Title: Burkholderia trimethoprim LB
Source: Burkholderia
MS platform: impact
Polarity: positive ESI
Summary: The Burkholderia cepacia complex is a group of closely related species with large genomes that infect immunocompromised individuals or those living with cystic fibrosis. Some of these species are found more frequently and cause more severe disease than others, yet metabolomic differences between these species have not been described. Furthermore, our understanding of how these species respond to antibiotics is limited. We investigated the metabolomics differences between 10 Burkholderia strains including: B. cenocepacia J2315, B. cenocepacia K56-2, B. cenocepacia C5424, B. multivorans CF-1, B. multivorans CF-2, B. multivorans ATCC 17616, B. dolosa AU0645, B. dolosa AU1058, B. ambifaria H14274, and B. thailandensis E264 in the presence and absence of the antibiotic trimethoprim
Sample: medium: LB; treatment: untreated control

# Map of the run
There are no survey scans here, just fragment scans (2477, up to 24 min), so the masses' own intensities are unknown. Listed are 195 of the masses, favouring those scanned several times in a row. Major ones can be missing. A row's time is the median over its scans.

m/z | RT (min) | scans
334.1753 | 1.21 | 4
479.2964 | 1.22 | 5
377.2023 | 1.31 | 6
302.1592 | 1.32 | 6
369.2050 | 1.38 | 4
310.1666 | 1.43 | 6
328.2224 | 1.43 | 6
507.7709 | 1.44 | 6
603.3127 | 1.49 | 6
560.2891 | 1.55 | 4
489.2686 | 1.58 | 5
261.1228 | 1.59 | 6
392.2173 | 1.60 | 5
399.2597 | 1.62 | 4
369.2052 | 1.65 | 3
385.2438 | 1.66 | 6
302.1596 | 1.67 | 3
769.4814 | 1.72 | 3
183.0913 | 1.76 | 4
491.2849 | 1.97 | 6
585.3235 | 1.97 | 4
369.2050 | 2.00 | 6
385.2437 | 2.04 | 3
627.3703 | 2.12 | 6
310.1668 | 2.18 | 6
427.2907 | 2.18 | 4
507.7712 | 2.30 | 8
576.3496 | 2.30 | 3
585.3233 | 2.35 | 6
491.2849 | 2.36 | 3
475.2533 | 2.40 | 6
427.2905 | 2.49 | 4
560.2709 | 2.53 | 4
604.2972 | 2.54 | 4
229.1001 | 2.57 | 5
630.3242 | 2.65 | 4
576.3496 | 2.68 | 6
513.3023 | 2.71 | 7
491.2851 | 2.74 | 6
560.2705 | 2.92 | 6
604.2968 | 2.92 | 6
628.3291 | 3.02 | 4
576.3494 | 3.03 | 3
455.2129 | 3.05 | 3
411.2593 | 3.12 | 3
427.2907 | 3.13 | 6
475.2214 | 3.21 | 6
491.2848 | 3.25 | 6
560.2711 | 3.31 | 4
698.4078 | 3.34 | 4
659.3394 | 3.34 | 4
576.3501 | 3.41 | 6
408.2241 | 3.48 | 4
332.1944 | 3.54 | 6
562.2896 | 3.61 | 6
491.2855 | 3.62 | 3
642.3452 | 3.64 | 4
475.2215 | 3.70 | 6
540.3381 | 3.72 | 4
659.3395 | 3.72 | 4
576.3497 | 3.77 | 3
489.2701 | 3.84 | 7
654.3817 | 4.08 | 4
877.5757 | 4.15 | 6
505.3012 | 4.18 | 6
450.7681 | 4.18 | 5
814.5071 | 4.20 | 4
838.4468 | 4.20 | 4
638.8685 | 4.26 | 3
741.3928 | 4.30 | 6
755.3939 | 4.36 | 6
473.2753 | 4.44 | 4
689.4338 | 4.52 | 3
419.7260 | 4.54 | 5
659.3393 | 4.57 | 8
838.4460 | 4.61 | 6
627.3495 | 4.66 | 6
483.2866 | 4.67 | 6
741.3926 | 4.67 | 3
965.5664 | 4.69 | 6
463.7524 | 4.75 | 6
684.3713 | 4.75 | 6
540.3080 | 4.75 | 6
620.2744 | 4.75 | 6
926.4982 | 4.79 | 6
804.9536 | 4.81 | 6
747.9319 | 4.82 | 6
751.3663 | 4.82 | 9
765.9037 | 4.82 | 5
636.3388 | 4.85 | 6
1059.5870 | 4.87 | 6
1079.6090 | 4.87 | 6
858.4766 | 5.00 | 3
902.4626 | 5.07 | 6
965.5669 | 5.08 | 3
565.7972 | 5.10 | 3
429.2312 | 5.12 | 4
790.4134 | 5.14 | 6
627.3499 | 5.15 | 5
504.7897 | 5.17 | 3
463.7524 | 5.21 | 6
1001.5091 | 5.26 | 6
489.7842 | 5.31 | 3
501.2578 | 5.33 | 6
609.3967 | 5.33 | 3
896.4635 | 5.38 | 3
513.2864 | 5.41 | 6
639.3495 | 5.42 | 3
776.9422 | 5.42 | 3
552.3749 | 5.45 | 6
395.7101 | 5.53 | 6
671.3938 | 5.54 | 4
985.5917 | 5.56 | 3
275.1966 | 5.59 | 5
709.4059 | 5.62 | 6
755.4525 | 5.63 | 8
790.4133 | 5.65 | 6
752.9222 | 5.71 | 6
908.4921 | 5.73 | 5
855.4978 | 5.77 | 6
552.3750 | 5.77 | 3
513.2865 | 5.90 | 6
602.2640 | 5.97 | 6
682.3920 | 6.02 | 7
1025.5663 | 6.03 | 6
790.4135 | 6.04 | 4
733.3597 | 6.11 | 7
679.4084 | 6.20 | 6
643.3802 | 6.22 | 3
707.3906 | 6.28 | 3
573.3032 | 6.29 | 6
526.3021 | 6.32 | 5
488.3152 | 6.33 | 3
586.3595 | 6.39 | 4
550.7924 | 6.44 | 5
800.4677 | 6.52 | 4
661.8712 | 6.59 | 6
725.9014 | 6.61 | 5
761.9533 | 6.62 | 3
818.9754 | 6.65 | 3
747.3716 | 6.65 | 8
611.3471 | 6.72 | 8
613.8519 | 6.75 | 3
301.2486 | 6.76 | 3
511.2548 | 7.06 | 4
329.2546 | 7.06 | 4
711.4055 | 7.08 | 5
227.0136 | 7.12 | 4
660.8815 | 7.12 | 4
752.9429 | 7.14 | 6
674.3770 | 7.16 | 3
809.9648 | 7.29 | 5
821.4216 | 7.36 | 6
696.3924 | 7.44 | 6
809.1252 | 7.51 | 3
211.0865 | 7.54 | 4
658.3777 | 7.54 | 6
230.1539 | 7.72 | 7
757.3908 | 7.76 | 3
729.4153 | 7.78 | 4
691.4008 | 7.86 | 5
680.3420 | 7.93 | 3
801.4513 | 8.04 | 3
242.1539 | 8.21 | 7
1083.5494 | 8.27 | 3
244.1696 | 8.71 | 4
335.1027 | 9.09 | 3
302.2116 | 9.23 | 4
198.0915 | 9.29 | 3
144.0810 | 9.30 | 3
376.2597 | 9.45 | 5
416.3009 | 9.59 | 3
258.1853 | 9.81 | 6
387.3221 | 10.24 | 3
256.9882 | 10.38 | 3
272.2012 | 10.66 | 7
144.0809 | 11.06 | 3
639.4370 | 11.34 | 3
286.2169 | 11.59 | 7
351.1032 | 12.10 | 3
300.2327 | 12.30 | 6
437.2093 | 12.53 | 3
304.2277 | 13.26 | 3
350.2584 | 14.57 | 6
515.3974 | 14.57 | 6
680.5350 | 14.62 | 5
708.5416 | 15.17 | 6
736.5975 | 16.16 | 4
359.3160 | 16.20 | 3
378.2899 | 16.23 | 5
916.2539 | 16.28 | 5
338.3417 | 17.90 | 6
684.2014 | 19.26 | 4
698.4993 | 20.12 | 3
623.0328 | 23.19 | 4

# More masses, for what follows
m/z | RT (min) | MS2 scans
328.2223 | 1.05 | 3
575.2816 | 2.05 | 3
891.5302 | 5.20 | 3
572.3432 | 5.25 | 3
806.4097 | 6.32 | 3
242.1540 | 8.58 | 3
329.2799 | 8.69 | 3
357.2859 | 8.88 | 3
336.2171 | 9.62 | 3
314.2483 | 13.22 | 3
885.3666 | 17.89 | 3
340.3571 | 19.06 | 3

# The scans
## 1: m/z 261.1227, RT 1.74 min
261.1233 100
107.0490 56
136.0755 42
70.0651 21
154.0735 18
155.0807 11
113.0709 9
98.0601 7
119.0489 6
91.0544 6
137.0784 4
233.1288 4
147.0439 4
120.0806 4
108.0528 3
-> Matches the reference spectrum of cyclo(tyrosyl-prolyl). Formula C14H16N2O3, ion [M+H]+, structure O=C1C(Cc2ccc(O)cc2)N=C(O)C2CCCN12. Class: Organic acids and derivatives / Carboxylic acids and derivatives.
Peaks:
- m/z 70.0651 C4H8N+ pyrrolinium (proline/pyrrolidine immonium)
- m/z 91.0544 C7H7+ benzyl/tropylium
- m/z 98.0601 C5H8NO+ (C9H9NO2 lost)
- m/z 107.0490 C7H7O+ hydroxybenzyl
- m/z 113.0709 C5H9N2O+ (C9H8O2 lost)
- m/z 119.0489 C8H7O+ (C6H10N2O2 lost)
- m/z 136.0755 C8H10NO+ tyrosine immonium
- m/z 147.0439 C9H7O2+ (C5H10N2O lost)
- m/z 154.0735 C7H10N2O2+•
- m/z 155.0807 C7H11N2O2+ (C7H6O lost)
- m/z 233.1288 C13H17N2O2+ (CO lost)
- m/z 261.1233 precursor

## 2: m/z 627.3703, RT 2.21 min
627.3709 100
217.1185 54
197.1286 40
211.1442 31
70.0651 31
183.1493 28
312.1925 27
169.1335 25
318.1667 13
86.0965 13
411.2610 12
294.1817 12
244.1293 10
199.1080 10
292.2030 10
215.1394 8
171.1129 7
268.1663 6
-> Tentatively CCC(C)C(NC(=O)C1CCCN1C(=O)C(N)C(C)C)C(=O)NC(C(=O)N1CCCC1C(=O)NC(C(=O)O)C(C)O)C(C)O or a related isomer (C29H50N6O9, [M+H]+). Likely class: Polypeptides.
Structure candidates for C29H50N6O9 [M+H]+, most likely first:
- CCC(C)C(NC(=O)C1CCCN1C(=O)C(N)C(C)C)C(=O)NC(C(=O)N1CCCC1C(=O)NC(C(=O)O)C(C)O)C(C)O 0.12
- CC(C)CC(NC(=O)C1CCCN1C(=O)C(N)C(C)C)C(=O)NC(C(=O)N1CCCC1C(=O)NC(C(=O)O)C(C)O)C(C)O (in silico) 0.03
- other 0.85
Peaks:
- m/z 70.0651 C4H8N+
- m/z 86.0965 C5H12N+
- m/z 169.1335 C9H17N2O+
- m/z 171.1129 C8H15N2O2+
- m/z 197.1286 C10H17N2O2+
- m/z 199.1080 C9H15N2O3+
- m/z 211.1442 C11H19N2O2+
- m/z 215.1394 C10H19N2O3+
- m/z 217.1185 C9H17N2O4+
- m/z 244.1293 C10H18N3O4+
- m/z 268.1663 C13H22N3O3+
- m/z 292.2030 C16H26N3O2+
- m/z 294.1817 C15H24N3O3+
- m/z 312.1925 C15H26N3O4+
- m/z 318.1667 C13H24N3O6+
- m/z 627.3709 precursor

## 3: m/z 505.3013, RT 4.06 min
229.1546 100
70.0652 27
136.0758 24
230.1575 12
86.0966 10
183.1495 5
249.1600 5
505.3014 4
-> Tentatively CCC(C)C(NC(=O)C1CCCN1C(=O)C(NC(=O)C(N)Cc1ccc(O)cc1)C(C)CC)C(=O)O or a related isomer (C26H40N4O6, [M+H]+).
Peaks:
- m/z 70.0652 C4H8N+
- m/z 86.0966 C5H12N+
- m/z 136.0758 C8H10NO+
- m/z 229.1546 C11H21N2O3+
- m/z 249.1600 C14H21N2O2+
- m/z 505.3014 precursor

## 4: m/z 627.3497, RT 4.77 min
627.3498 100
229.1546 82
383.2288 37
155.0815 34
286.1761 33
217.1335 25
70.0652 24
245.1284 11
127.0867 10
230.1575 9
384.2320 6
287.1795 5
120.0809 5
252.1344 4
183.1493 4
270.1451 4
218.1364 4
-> Likely Isoleucine, L-prolyl-phenylalanyl-prolylglycyl-prolyl-, CCC(C)C(NC(=O)C1CCCN1C(=O)CNC(=O)C1CCCN1C(=O)C(Cc1ccccc1)NC(=O)C1CCCN1)C(=O)O or a close isomer (C32H46N6O7, [M+H]+). Likely class: Polypeptides.
Peaks:
- m/z 70.0652 C4H8N+
- m/z 120.0809 C8H10N+
- m/z 127.0867 C6H11N2O+
- m/z 155.0815 C7H11N2O2+
- m/z 217.1335 C13H17N2O+
- m/z 229.1546 C11H21N2O3+
- m/z 245.1284 C14H17N2O2+
- m/z 252.1344 C12H18N3O3+
- m/z 270.1451 C12H20N3O4+
- m/z 286.1761 C13H24N3O4+
- m/z 383.2288 C18H31N4O5+
- m/z 627.3498 precursor

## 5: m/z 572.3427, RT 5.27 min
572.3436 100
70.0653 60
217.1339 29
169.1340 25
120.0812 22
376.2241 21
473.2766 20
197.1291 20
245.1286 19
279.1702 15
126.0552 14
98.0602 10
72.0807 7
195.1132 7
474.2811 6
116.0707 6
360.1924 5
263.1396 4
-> Tentatively CC(C)CC(NC(=O)C(Cc1ccccc1)NC(=O)C1CCCN1C(=O)C1CCCN1C(=O)C(N)C(C)C)C(=O)O or a related isomer (C30H45N5O6, [M+H]+). Likely class: Polypeptides.
Peaks:
- m/z 70.0653 C4H8N+
- m/z 72.0807 C4H10N+
- m/z 98.0602 C5H8NO+
- m/z 116.0707 C5H10NO2+
- m/z 120.0812 C8H10N+
- m/z 126.0552 C6H8NO2+
- m/z 169.1340 C9H17N2O+
- m/z 195.1132 C10H15N2O2+
- m/z 197.1291 C10H17N2O2+
- m/z 217.1339 C13H17N2O+
- m/z 245.1286 C14H17N2O2+
- m/z 263.1396 C14H19N2O3+
- m/z 279.1702 C15H23N2O3+
- m/z 360.1924 C19H26N3O4+
- m/z 376.2241 C20H30N3O4+ (C10H16N2O2 lost)
- m/z 473.2766 C25H37N4O5+ (C5H9NO lost)
- m/z 572.3436 precursor

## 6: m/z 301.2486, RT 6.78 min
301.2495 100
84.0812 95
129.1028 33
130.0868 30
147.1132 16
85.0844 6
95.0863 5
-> Tentatively Lys-C10:0, CCCCCCCCCC(=O)NC(CCCCN)C(=O)O (C16H32N2O3, [M+H]+). Likely class: Carboxylic acids and derivatives.
Structure candidates for C16H32N2O3 [M+H]+, most likely first:
- Lys-C10:0, CCCCCCCCCC(=O)NC(CCCCN)C(=O)O 0.66
- other 0.34
Peaks:
- m/z 84.0812 C5H10N+
- m/z 95.0863 C7H11+
- m/z 129.1028 C6H13N2O+ (C10H20O2 lost)
- m/z 130.0868 C6H12NO2+ (C10H21NO lost)
- m/z 147.1132 C6H15N2O2+ (C10H18O lost)
- m/z 301.2495 precursor

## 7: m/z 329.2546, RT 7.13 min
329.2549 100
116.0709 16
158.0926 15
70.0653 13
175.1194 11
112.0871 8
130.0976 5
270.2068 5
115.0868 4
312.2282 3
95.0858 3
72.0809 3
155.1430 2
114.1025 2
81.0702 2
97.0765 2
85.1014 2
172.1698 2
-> Level 2: C10:0 N-Acyl Arginine | C16H32N4O3 | [M+H]+ | CCCCCCCCCC(=O)NC(CCCN=C(N)N)C(=O)O.
Peaks:
- m/z 70.0653 C4H8N+
- m/z 72.0809 C4H10N+
- m/z 81.0702 C6H9+
- m/z 85.1014 C6H13+
- m/z 95.0858 C7H11+
- m/z 97.0765 C5H9N2+
- m/z 112.0871 C5H10N3+
- m/z 114.1025 C5H12N3+
- m/z 115.0868 C5H11N2O+
- m/z 116.0709 C5H10NO2+
- m/z 130.0976 C5H12N3O+ (C11H21NO2 lost)
- m/z 155.1430 C10H19O+ (C6H14N4O2 lost)
- m/z 158.0926 C6H12N3O2+ (C10H21NO lost)
- m/z 172.1698 C10H22NO+ (C6H11N3O2 lost)
- m/z 175.1194 C6H15N4O2+ (C10H18O lost)
- m/z 270.2068 C15H28NO3+ (CH5N3 lost)
- m/z 312.2282 C16H30N3O3+ (NH3 lost)
- m/z 329.2549 precursor

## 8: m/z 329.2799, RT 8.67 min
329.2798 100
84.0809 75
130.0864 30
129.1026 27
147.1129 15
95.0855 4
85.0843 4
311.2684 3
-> Tentatively Lauroyl Lysine, CCCCCCCCCCCC(=O)NCCCCC(N)C(=O)O or a related isomer (C18H36N2O3, [M+H]+). Likely class: Carboxylic acids and derivatives.
Peaks:
- m/z 84.0809 C5H10N+
- m/z 95.0855 C7H11+
- m/z 129.1026 C6H13N2O+
- m/z 130.0864 C6H12NO2+ (C12H25NO lost)
- m/z 147.1129 C6H15N2O2+ (C12H22O lost)
- m/z 311.2684 C18H35N2O2+ (H2O lost)
- m/z 329.2798 precursor

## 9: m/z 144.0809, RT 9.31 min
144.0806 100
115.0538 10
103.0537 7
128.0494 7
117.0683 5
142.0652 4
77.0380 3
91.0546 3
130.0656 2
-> [M+H]+ of C10H9N. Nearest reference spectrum 2-Methylquinoline, Cc1ccc2ccccc2n1; the fit is partial, so an isomer is as likely. Compound class: Organoheterocyclic compounds > Quinolines and derivatives.
Peaks:
- m/z 77.0380 C6H5+ (C4H5N lost)
- m/z 91.0546 C7H7+ (C3H3N lost)
- m/z 103.0537 C8H7+ (C2H3N lost)
- m/z 115.0538 C9H7+ (CH3N lost)
- m/z 128.0494 C9H6N+ (CH4 lost)
- m/z 144.0806 precursor

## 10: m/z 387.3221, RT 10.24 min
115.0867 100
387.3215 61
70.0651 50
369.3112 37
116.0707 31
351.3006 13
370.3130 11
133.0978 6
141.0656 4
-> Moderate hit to 3-hydroxyhexadecanoyl ornithine, CCCCCCCCCCCCCC(O)CC(=O)NC(CCCN)C(=O)O; C21H42N2O4 as [M+H]+. The formula is firmer than the structure. Alternative with the same formula: (3-hydroxypentadecanoyl)lysine.
Peaks:
- m/z 70.0651 C4H8N+
- m/z 115.0867 C5H11N2O+
- m/z 116.0707 C5H10NO2+
- m/z 133.0978 C5H13N2O2+
- m/z 351.3006 C21H39N2O2+ (2 H2O lost)
- m/z 369.3112 C21H41N2O3+ (H2O lost)
- m/z 387.3215 precursor

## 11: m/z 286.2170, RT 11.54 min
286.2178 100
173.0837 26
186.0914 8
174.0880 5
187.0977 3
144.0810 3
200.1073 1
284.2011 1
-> [M+H]+ of C19H27NO, probably HMNQ, CCCCCCCCCc1[nH]c2ccccc2c(=O)c1C. Likely class: Quinolines and derivatives.
Structure candidates for C19H27NO [M+H]+, most likely first:
- HMNQ, CCCCCCCCCc1[nH]c2ccccc2c(=O)c1C 0.81
- other 0.19
Peaks:
- m/z 144.0810 C10H10N+ (C9H18O lost)
- m/z 173.0837 C11H11NO+•
- m/z 186.0914 C12H12NO+ (C7H16 lost)
- m/z 200.1073 C13H14NO+ (C6H14 lost)
- m/z 286.2178 precursor

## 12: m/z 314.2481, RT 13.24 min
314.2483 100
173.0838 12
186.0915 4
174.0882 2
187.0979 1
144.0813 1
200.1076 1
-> Tentatively 3-methyl-2-undecyl-1H-quinolin-4-one, CCCCCCCCCCCc1[nH]c2ccccc2c(=O)c1C or a related isomer (C21H31NO, [M+H]+). Likely class: Quinolines and derivatives.
Peaks:
- m/z 144.0813 C10H10N+ (C11H22O lost)
- m/z 173.0838 C11H11NO+•
- m/z 186.0915 C12H12NO+ (C9H20 lost)
- m/z 200.1076 C13H14NO+ (C8H18 lost)
- m/z 314.2483 precursor

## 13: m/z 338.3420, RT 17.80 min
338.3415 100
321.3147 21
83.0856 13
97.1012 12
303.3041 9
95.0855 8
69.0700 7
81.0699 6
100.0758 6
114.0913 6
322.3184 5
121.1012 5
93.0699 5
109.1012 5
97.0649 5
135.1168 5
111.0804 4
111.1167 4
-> FA 22:1 amide, C22H43NO, [M+H]+ (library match). Belongs to fatty acid amide.
Peaks:
- m/z 81.0699 C6H9+
- m/z 83.0856 C6H11+
- m/z 93.0699 C7H9+
- m/z 95.0855 C7H11+
- m/z 97.0649 C6H9O+
- m/z 97.1012 C7H13+
- m/z 100.0758 C5H10NO+
- m/z 109.1012 C8H13+
- m/z 111.0804 C7H11O+
- m/z 111.1167 C8H15+
- m/z 114.0913 C6H12NO+
- m/z 121.1012 C9H13+
- m/z 135.1168 C10H15+
- m/z 303.3041 C22H39+ (H2O + NH3 lost)
- m/z 321.3147 C22H41O+ (NH3 lost)
- m/z 338.3415 precursor

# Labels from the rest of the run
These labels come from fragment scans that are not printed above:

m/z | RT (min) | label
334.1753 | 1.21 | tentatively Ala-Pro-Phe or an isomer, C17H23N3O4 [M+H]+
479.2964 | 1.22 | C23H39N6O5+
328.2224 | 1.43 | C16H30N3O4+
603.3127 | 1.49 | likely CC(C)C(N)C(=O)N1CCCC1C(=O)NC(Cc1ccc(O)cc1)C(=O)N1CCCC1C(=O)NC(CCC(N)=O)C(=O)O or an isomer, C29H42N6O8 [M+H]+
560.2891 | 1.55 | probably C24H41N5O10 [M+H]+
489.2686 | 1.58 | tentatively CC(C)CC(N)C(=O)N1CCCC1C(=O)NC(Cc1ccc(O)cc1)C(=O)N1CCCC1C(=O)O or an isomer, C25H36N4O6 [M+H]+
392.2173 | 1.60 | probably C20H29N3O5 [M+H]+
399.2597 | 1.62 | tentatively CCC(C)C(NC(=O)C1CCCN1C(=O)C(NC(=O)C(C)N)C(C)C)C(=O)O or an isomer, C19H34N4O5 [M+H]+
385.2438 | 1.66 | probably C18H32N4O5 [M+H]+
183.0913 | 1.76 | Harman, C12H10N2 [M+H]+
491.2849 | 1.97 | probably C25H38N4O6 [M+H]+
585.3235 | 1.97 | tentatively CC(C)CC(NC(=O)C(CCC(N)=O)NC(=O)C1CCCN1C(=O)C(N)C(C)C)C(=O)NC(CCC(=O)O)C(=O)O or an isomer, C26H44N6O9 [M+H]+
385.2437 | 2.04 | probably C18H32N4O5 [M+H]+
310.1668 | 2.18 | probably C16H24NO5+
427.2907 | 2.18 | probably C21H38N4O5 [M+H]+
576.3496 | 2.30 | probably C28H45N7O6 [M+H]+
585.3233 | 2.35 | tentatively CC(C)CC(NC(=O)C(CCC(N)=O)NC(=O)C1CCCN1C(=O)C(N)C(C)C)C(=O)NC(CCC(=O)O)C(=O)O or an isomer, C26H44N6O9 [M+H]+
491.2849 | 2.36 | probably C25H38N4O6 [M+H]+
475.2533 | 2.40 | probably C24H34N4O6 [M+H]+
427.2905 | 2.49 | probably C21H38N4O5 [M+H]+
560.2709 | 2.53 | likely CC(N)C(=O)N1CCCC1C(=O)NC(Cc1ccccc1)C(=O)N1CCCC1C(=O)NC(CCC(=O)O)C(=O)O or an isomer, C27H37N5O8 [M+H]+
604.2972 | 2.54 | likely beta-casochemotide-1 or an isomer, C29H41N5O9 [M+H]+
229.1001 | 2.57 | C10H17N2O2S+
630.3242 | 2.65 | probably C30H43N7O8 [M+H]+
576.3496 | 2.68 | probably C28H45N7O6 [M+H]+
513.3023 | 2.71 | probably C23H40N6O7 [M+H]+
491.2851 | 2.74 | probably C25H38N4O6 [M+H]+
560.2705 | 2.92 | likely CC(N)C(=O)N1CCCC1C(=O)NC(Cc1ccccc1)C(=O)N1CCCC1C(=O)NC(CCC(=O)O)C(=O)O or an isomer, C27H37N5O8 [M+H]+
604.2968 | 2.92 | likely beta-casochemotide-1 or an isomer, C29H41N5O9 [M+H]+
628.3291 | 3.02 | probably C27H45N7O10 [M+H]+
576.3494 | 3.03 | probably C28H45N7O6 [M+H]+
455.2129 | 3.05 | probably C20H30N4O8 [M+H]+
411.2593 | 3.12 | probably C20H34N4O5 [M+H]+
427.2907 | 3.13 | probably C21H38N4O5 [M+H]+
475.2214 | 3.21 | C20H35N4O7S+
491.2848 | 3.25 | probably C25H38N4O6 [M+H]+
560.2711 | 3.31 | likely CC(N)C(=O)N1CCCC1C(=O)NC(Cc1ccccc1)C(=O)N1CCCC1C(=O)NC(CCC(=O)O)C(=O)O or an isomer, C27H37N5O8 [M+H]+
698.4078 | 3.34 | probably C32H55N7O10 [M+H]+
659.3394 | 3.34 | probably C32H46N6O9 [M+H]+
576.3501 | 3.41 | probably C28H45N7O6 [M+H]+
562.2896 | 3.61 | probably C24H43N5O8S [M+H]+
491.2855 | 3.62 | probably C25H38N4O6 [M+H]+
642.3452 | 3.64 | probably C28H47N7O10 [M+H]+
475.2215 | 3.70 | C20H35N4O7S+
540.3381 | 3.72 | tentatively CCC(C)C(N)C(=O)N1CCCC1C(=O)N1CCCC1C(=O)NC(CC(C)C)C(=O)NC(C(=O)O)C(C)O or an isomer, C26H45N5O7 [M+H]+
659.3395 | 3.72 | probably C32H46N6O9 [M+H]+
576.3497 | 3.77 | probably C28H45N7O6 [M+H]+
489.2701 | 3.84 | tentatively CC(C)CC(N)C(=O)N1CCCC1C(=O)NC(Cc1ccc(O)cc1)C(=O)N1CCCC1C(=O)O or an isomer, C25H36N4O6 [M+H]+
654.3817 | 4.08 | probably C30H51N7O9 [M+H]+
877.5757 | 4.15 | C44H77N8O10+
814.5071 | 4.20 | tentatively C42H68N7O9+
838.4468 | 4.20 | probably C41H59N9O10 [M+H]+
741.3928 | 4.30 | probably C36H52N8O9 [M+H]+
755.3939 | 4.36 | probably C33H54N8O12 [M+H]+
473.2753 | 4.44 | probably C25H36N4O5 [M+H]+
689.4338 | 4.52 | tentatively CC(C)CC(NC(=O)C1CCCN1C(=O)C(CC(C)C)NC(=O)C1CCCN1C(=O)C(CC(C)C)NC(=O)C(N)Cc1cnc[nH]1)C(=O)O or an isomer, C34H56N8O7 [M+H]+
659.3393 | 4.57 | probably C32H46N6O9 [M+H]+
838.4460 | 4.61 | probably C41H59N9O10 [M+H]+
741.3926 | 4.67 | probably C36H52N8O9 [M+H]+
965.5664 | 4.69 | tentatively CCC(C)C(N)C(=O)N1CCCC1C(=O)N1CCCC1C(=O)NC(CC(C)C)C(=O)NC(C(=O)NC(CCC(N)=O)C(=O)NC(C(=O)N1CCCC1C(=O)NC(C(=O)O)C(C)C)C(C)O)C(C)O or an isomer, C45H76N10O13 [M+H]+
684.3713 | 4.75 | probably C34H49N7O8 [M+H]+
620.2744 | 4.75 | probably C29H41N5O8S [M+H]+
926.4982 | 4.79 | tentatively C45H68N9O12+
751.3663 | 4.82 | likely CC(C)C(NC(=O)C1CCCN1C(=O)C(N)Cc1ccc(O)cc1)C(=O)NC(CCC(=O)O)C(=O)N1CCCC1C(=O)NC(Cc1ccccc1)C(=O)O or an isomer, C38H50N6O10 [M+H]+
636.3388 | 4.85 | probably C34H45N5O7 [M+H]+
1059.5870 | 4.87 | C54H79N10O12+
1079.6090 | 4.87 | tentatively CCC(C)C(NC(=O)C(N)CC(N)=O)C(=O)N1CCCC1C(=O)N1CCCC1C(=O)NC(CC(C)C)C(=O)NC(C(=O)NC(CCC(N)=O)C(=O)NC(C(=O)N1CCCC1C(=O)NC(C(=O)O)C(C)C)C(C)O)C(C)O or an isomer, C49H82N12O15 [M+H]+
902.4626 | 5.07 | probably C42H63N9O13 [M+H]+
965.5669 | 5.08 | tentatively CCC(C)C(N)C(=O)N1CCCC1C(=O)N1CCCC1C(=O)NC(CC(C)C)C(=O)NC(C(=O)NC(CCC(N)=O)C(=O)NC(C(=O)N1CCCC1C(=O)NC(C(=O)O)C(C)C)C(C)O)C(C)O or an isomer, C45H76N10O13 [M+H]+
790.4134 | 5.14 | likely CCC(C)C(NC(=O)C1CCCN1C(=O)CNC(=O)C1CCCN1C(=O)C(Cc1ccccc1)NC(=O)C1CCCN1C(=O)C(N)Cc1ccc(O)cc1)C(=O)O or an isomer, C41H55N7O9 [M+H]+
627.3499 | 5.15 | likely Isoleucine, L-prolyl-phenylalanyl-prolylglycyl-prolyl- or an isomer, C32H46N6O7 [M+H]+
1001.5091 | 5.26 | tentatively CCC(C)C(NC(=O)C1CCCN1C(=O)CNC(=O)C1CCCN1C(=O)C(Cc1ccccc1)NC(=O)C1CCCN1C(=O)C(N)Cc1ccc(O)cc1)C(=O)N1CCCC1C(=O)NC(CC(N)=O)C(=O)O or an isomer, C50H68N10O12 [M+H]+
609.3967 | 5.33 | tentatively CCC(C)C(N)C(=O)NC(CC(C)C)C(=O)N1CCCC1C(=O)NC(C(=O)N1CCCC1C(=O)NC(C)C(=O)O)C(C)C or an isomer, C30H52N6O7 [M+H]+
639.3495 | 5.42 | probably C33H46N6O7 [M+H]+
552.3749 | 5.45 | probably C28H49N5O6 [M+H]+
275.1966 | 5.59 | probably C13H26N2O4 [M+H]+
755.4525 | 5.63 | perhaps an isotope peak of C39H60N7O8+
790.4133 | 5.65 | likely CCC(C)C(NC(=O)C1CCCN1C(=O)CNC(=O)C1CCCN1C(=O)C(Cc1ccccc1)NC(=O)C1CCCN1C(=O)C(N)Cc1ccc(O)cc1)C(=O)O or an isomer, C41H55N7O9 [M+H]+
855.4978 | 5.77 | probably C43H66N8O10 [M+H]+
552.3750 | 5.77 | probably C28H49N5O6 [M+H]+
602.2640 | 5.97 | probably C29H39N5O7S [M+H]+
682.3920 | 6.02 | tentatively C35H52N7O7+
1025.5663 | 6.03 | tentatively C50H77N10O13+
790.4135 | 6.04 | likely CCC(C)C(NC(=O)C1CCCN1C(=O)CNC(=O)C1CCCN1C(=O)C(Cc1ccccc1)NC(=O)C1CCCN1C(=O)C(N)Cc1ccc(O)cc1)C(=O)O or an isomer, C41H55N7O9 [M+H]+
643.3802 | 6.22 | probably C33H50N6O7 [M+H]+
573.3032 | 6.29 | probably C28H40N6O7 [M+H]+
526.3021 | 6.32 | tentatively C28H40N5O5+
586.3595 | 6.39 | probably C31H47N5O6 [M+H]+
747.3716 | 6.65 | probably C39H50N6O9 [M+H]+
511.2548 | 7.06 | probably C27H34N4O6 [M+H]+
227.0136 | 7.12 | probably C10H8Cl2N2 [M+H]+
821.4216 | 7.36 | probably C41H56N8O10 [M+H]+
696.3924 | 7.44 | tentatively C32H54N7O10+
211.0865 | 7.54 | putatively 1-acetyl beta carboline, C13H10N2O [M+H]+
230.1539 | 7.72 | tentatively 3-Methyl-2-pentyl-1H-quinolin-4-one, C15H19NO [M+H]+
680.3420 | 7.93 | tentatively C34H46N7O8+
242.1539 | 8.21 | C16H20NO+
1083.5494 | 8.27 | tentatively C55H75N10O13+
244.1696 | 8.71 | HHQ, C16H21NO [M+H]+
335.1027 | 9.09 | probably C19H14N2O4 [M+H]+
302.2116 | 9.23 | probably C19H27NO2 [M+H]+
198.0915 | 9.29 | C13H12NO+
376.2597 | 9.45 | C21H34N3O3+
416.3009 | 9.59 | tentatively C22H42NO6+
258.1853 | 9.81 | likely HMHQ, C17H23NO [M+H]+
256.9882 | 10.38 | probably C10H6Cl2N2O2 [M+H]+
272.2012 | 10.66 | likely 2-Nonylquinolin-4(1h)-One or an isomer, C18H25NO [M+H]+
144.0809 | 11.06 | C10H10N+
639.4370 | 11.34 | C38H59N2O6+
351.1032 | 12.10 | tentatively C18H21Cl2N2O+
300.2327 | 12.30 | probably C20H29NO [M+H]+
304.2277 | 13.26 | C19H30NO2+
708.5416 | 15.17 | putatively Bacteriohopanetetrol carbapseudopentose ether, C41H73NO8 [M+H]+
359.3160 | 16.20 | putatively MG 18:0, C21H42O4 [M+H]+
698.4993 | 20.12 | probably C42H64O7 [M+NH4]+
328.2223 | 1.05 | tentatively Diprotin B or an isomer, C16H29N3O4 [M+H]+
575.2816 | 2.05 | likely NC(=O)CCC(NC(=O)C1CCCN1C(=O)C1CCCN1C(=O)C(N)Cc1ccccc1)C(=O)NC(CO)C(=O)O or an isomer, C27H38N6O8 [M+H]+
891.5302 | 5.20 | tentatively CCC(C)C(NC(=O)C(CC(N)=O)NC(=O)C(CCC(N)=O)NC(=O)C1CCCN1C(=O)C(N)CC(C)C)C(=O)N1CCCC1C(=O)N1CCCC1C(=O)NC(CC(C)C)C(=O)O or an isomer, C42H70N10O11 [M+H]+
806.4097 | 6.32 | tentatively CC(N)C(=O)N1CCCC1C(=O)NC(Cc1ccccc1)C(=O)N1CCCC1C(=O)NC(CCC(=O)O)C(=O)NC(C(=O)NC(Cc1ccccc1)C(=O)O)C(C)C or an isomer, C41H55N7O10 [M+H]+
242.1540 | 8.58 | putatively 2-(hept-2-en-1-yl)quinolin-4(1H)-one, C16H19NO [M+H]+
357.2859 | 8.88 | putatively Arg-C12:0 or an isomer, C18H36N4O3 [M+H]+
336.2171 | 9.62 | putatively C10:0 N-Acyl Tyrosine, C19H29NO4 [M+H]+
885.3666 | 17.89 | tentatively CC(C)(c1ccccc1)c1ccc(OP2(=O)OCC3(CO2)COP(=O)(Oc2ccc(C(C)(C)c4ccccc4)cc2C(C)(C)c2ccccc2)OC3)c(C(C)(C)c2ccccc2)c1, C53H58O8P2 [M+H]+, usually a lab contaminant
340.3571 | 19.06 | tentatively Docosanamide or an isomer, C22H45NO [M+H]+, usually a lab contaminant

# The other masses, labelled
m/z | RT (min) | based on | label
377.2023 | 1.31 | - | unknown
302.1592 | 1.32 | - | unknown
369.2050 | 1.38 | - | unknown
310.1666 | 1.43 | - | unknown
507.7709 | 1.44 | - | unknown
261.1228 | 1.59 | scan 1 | putatively cyclo(tyrosyl-prolyl), C14H16N2O3 [M+H]+
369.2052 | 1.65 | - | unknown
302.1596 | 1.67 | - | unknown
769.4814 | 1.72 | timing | probably [2M+H]+ of the molecule that gives 385.2438 (C18H32N4O5)
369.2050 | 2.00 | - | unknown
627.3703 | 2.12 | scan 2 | tentatively CCC(C)C(NC(=O)C1CCCN1C(=O)C(N)C(C)C)C(=O)NC(C(=O)N1CCCC1C(=O)NC(C(=O)O)C(C)O)C(C)O or an isomer, C29H50N6O9 [M+H]+
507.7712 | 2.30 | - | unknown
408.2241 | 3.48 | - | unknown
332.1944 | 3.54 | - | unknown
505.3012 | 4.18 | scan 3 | tentatively CCC(C)C(NC(=O)C1CCCN1C(=O)C(NC(=O)C(N)Cc1ccc(O)cc1)C(C)CC)C(=O)O or an isomer, C26H40N4O6 [M+H]+
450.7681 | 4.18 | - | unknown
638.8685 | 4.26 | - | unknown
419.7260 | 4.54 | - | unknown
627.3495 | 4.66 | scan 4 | likely Isoleucine, L-prolyl-phenylalanyl-prolylglycyl-prolyl- or an isomer, C32H46N6O7 [M+H]+
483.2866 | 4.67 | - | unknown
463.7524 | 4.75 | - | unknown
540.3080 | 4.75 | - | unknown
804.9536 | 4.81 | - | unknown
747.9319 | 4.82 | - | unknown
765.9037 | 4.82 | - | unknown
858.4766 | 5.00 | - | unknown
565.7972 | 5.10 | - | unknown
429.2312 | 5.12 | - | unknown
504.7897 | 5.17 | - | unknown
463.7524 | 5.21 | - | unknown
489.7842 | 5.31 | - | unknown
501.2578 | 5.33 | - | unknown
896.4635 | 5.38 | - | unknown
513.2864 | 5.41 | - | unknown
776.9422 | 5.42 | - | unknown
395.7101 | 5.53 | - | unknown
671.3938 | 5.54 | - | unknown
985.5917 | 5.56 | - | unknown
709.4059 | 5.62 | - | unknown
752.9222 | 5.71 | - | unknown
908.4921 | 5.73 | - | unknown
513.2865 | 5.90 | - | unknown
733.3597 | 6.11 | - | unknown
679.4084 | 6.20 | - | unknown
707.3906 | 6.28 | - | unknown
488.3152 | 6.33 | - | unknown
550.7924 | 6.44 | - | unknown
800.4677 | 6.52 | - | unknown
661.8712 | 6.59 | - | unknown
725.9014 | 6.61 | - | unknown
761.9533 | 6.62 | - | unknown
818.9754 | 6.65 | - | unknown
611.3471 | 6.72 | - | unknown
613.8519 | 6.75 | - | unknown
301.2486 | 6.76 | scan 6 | tentatively Lys-C10:0, C16H32N2O3 [M+H]+
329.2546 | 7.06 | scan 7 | putatively C10:0 N-Acyl Arginine, C16H32N4O3 [M+H]+
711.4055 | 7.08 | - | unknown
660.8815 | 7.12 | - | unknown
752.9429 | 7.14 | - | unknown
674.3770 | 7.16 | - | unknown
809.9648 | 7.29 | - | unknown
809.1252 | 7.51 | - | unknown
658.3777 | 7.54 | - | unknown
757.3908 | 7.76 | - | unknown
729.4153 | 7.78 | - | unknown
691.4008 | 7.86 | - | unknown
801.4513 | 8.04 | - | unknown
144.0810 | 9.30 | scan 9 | tentatively 2-Methylquinoline or an isomer, C10H9N [M+H]+
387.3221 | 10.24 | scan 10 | tentatively 3-hydroxyhexadecanoyl ornithine or an isomer, C21H42N2O4 [M+H]+
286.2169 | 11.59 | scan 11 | likely HMNQ, C19H27NO [M+H]+
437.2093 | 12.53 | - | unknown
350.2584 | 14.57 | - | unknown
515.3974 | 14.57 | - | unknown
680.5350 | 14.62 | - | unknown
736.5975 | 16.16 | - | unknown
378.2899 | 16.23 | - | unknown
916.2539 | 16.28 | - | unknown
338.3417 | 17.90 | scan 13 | putatively FA 22:1 amide, C22H43NO [M+H]+, usually a lab contaminant
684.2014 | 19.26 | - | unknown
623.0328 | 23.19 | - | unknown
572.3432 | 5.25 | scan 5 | tentatively CC(C)CC(NC(=O)C(Cc1ccccc1)NC(=O)C1CCCN1C(=O)C1CCCN1C(=O)C(N)C(C)C)C(=O)O or an isomer, C30H45N5O6 [M+H]+
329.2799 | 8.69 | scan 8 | tentatively Lauroyl Lysine or an isomer, C18H36N2O3 [M+H]+
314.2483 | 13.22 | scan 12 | tentatively 3-methyl-2-undecyl-1H-quinolin-4-one or an isomer, C21H31NO [M+H]+

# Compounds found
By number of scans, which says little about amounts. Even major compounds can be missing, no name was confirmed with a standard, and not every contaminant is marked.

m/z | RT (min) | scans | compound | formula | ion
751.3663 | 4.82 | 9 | likely CC(C)C(NC(=O)C1CCCN1C(=O)C(N)Cc1ccc(O)cc1)C(=O)NC(CCC(=O)O)C(=O)N1CCCC1C(=O)NC(Cc1ccccc1)C(=O)O or an isomer | C38H50N6O10 | [M+H]+
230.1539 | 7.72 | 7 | tentatively 3-Methyl-2-pentyl-1H-quinolin-4-one | C15H19NO | [M+H]+
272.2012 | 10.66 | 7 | likely 2-Nonylquinolin-4(1h)-One or an isomer | C18H25NO | [M+H]+
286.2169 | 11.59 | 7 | likely HMNQ | C19H27NO | [M+H]+
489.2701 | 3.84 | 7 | tentatively CC(C)CC(N)C(=O)N1CCCC1C(=O)NC(Cc1ccc(O)cc1)C(=O)N1CCCC1C(=O)O or an isomer | C25H36N4O6 | [M+H]+
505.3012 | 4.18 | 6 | tentatively CCC(C)C(NC(=O)C1CCCN1C(=O)C(NC(=O)C(N)Cc1ccc(O)cc1)C(C)CC)C(=O)O or an isomer | C26H40N4O6 | [M+H]+
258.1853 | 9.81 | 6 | likely HMHQ | C17H23NO | [M+H]+
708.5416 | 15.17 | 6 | putatively Bacteriohopanetetrol carbapseudopentose ether | C41H73NO8 | [M+H]+
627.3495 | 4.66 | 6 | likely Isoleucine, L-prolyl-phenylalanyl-prolylglycyl-prolyl- or an isomer | C32H46N6O7 | [M+H]+
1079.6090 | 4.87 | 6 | tentatively CCC(C)C(NC(=O)C(N)CC(N)=O)C(=O)N1CCCC1C(=O)N1CCCC1C(=O)NC(CC(C)C)C(=O)NC(C(=O)NC(CCC(N)=O)C(=O)NC(C(=O)N1CCCC1C(=O)NC(C(=O)O)C(C)C)C(C)O)C(C)O or an isomer | C49H82N12O15 | [M+H]+
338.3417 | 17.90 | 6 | putatively FA 22:1 amide, usually a lab contaminant | C22H43NO | [M+H]+
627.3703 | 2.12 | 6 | tentatively CCC(C)C(NC(=O)C1CCCN1C(=O)C(N)C(C)C)C(=O)NC(C(=O)N1CCCC1C(=O)NC(C(=O)O)C(C)O)C(C)O or an isomer | C29H50N6O9 | [M+H]+
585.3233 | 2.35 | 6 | tentatively CC(C)CC(NC(=O)C(CCC(N)=O)NC(=O)C1CCCN1C(=O)C(N)C(C)C)C(=O)NC(CCC(=O)O)C(=O)O or an isomer | C26H44N6O9 | [M+H]+
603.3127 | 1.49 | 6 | likely CC(C)C(N)C(=O)N1CCCC1C(=O)NC(Cc1ccc(O)cc1)C(=O)N1CCCC1C(=O)NC(CCC(N)=O)C(=O)O or an isomer | C29H42N6O8 | [M+H]+
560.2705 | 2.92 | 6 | likely CC(N)C(=O)N1CCCC1C(=O)NC(Cc1ccccc1)C(=O)N1CCCC1C(=O)NC(CCC(=O)O)C(=O)O or an isomer | C27H37N5O8 | [M+H]+
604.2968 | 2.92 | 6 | likely beta-casochemotide-1 or an isomer | C29H41N5O9 | [M+H]+
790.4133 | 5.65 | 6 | likely CCC(C)C(NC(=O)C1CCCN1C(=O)CNC(=O)C1CCCN1C(=O)C(Cc1ccccc1)NC(=O)C1CCCN1C(=O)C(N)Cc1ccc(O)cc1)C(=O)O or an isomer | C41H55N7O9 | [M+H]+
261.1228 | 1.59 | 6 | putatively cyclo(tyrosyl-prolyl) | C14H16N2O3 | [M+H]+
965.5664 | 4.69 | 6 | tentatively CCC(C)C(N)C(=O)N1CCCC1C(=O)N1CCCC1C(=O)NC(CC(C)C)C(=O)NC(C(=O)NC(CCC(N)=O)C(=O)NC(C(=O)N1CCCC1C(=O)NC(C(=O)O)C(C)C)C(C)O)C(C)O or an isomer | C45H76N10O13 | [M+H]+
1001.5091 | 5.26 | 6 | tentatively CCC(C)C(NC(=O)C1CCCN1C(=O)CNC(=O)C1CCCN1C(=O)C(Cc1ccccc1)NC(=O)C1CCCN1C(=O)C(N)Cc1ccc(O)cc1)C(=O)N1CCCC1C(=O)NC(CC(N)=O)C(=O)O or an isomer | C50H68N10O12 | [M+H]+
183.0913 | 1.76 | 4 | Harman | C12H10N2 | [M+H]+
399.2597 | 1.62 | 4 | tentatively CCC(C)C(NC(=O)C1CCCN1C(=O)C(NC(=O)C(C)N)C(C)C)C(=O)O or an isomer | C19H34N4O5 | [M+H]+
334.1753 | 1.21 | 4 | tentatively Ala-Pro-Phe or an isomer | C17H23N3O4 | [M+H]+
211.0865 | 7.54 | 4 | putatively 1-acetyl beta carboline | C13H10N2O | [M+H]+
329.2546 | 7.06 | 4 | putatively C10:0 N-Acyl Arginine | C16H32N4O3 | [M+H]+
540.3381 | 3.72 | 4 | tentatively CCC(C)C(N)C(=O)N1CCCC1C(=O)N1CCCC1C(=O)NC(CC(C)C)C(=O)NC(C(=O)O)C(C)O or an isomer | C26H45N5O7 | [M+H]+
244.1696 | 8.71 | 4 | HHQ | C16H21NO | [M+H]+
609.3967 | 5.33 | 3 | tentatively CCC(C)C(N)C(=O)NC(CC(C)C)C(=O)N1CCCC1C(=O)NC(C(=O)N1CCCC1C(=O)NC(C)C(=O)O)C(C)C or an isomer | C30H52N6O7 | [M+H]+
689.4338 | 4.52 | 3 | tentatively CC(C)CC(NC(=O)C1CCCN1C(=O)C(CC(C)C)NC(=O)C1CCCN1C(=O)C(CC(C)C)NC(=O)C(N)Cc1cnc[nH]1)C(=O)O or an isomer | C34H56N8O7 | [M+H]+
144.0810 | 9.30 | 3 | tentatively 2-Methylquinoline or an isomer | C10H9N | [M+H]+
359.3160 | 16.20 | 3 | putatively MG 18:0 | C21H42O4 | [M+H]+
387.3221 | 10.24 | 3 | tentatively 3-hydroxyhexadecanoyl ornithine or an isomer | C21H42N2O4 | [M+H]+
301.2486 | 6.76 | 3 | tentatively Lys-C10:0 | C16H32N2O3 | [M+H]+
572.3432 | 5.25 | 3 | tentatively CC(C)CC(NC(=O)C(Cc1ccccc1)NC(=O)C1CCCN1C(=O)C1CCCN1C(=O)C(N)C(C)C)C(=O)O or an isomer | C30H45N5O6 | [M+H]+
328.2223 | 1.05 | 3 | tentatively Diprotin B or an isomer | C16H29N3O4 | [M+H]+
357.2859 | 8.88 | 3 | putatively Arg-C12:0 or an isomer | C18H36N4O3 | [M+H]+
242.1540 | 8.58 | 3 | putatively 2-(hept-2-en-1-yl)quinolin-4(1H)-one | C16H19NO | [M+H]+
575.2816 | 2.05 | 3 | likely NC(=O)CCC(NC(=O)C1CCCN1C(=O)C1CCCN1C(=O)C(N)Cc1ccccc1)C(=O)NC(CO)C(=O)O or an isomer | C27H38N6O8 | [M+H]+
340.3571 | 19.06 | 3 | tentatively Docosanamide or an isomer, usually a lab contaminant | C22H45NO | [M+H]+
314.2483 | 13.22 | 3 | tentatively 3-methyl-2-undecyl-1H-quinolin-4-one or an isomer | C21H31NO | [M+H]+
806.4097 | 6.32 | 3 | tentatively CC(N)C(=O)N1CCCC1C(=O)NC(Cc1ccccc1)C(=O)N1CCCC1C(=O)NC(CCC(=O)O)C(=O)NC(C(=O)NC(Cc1ccccc1)C(=O)O)C(C)C or an isomer | C41H55N7O10 | [M+H]+
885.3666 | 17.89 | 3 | tentatively CC(C)(c1ccccc1)c1ccc(OP2(=O)OCC3(CO2)COP(=O)(Oc2ccc(C(C)(C)c4ccccc4)cc2C(C)(C)c2ccccc2)OC3)c(C(C)(C)c2ccccc2)c1, usually a lab contaminant | C53H58O8P2 | [M+H]+
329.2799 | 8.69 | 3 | tentatively Lauroyl Lysine or an isomer | C18H36N2O3 | [M+H]+
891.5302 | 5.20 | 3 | tentatively CCC(C)C(NC(=O)C(CC(N)=O)NC(=O)C(CCC(N)=O)NC(=O)C1CCCN1C(=O)C(N)CC(C)C)C(=O)N1CCCC1C(=O)N1CCCC1C(=O)NC(CC(C)C)C(=O)O or an isomer | C42H70N10O11 | [M+H]+
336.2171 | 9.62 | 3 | putatively C10:0 N-Acyl Tyrosine | C19H29NO4 | [M+H]+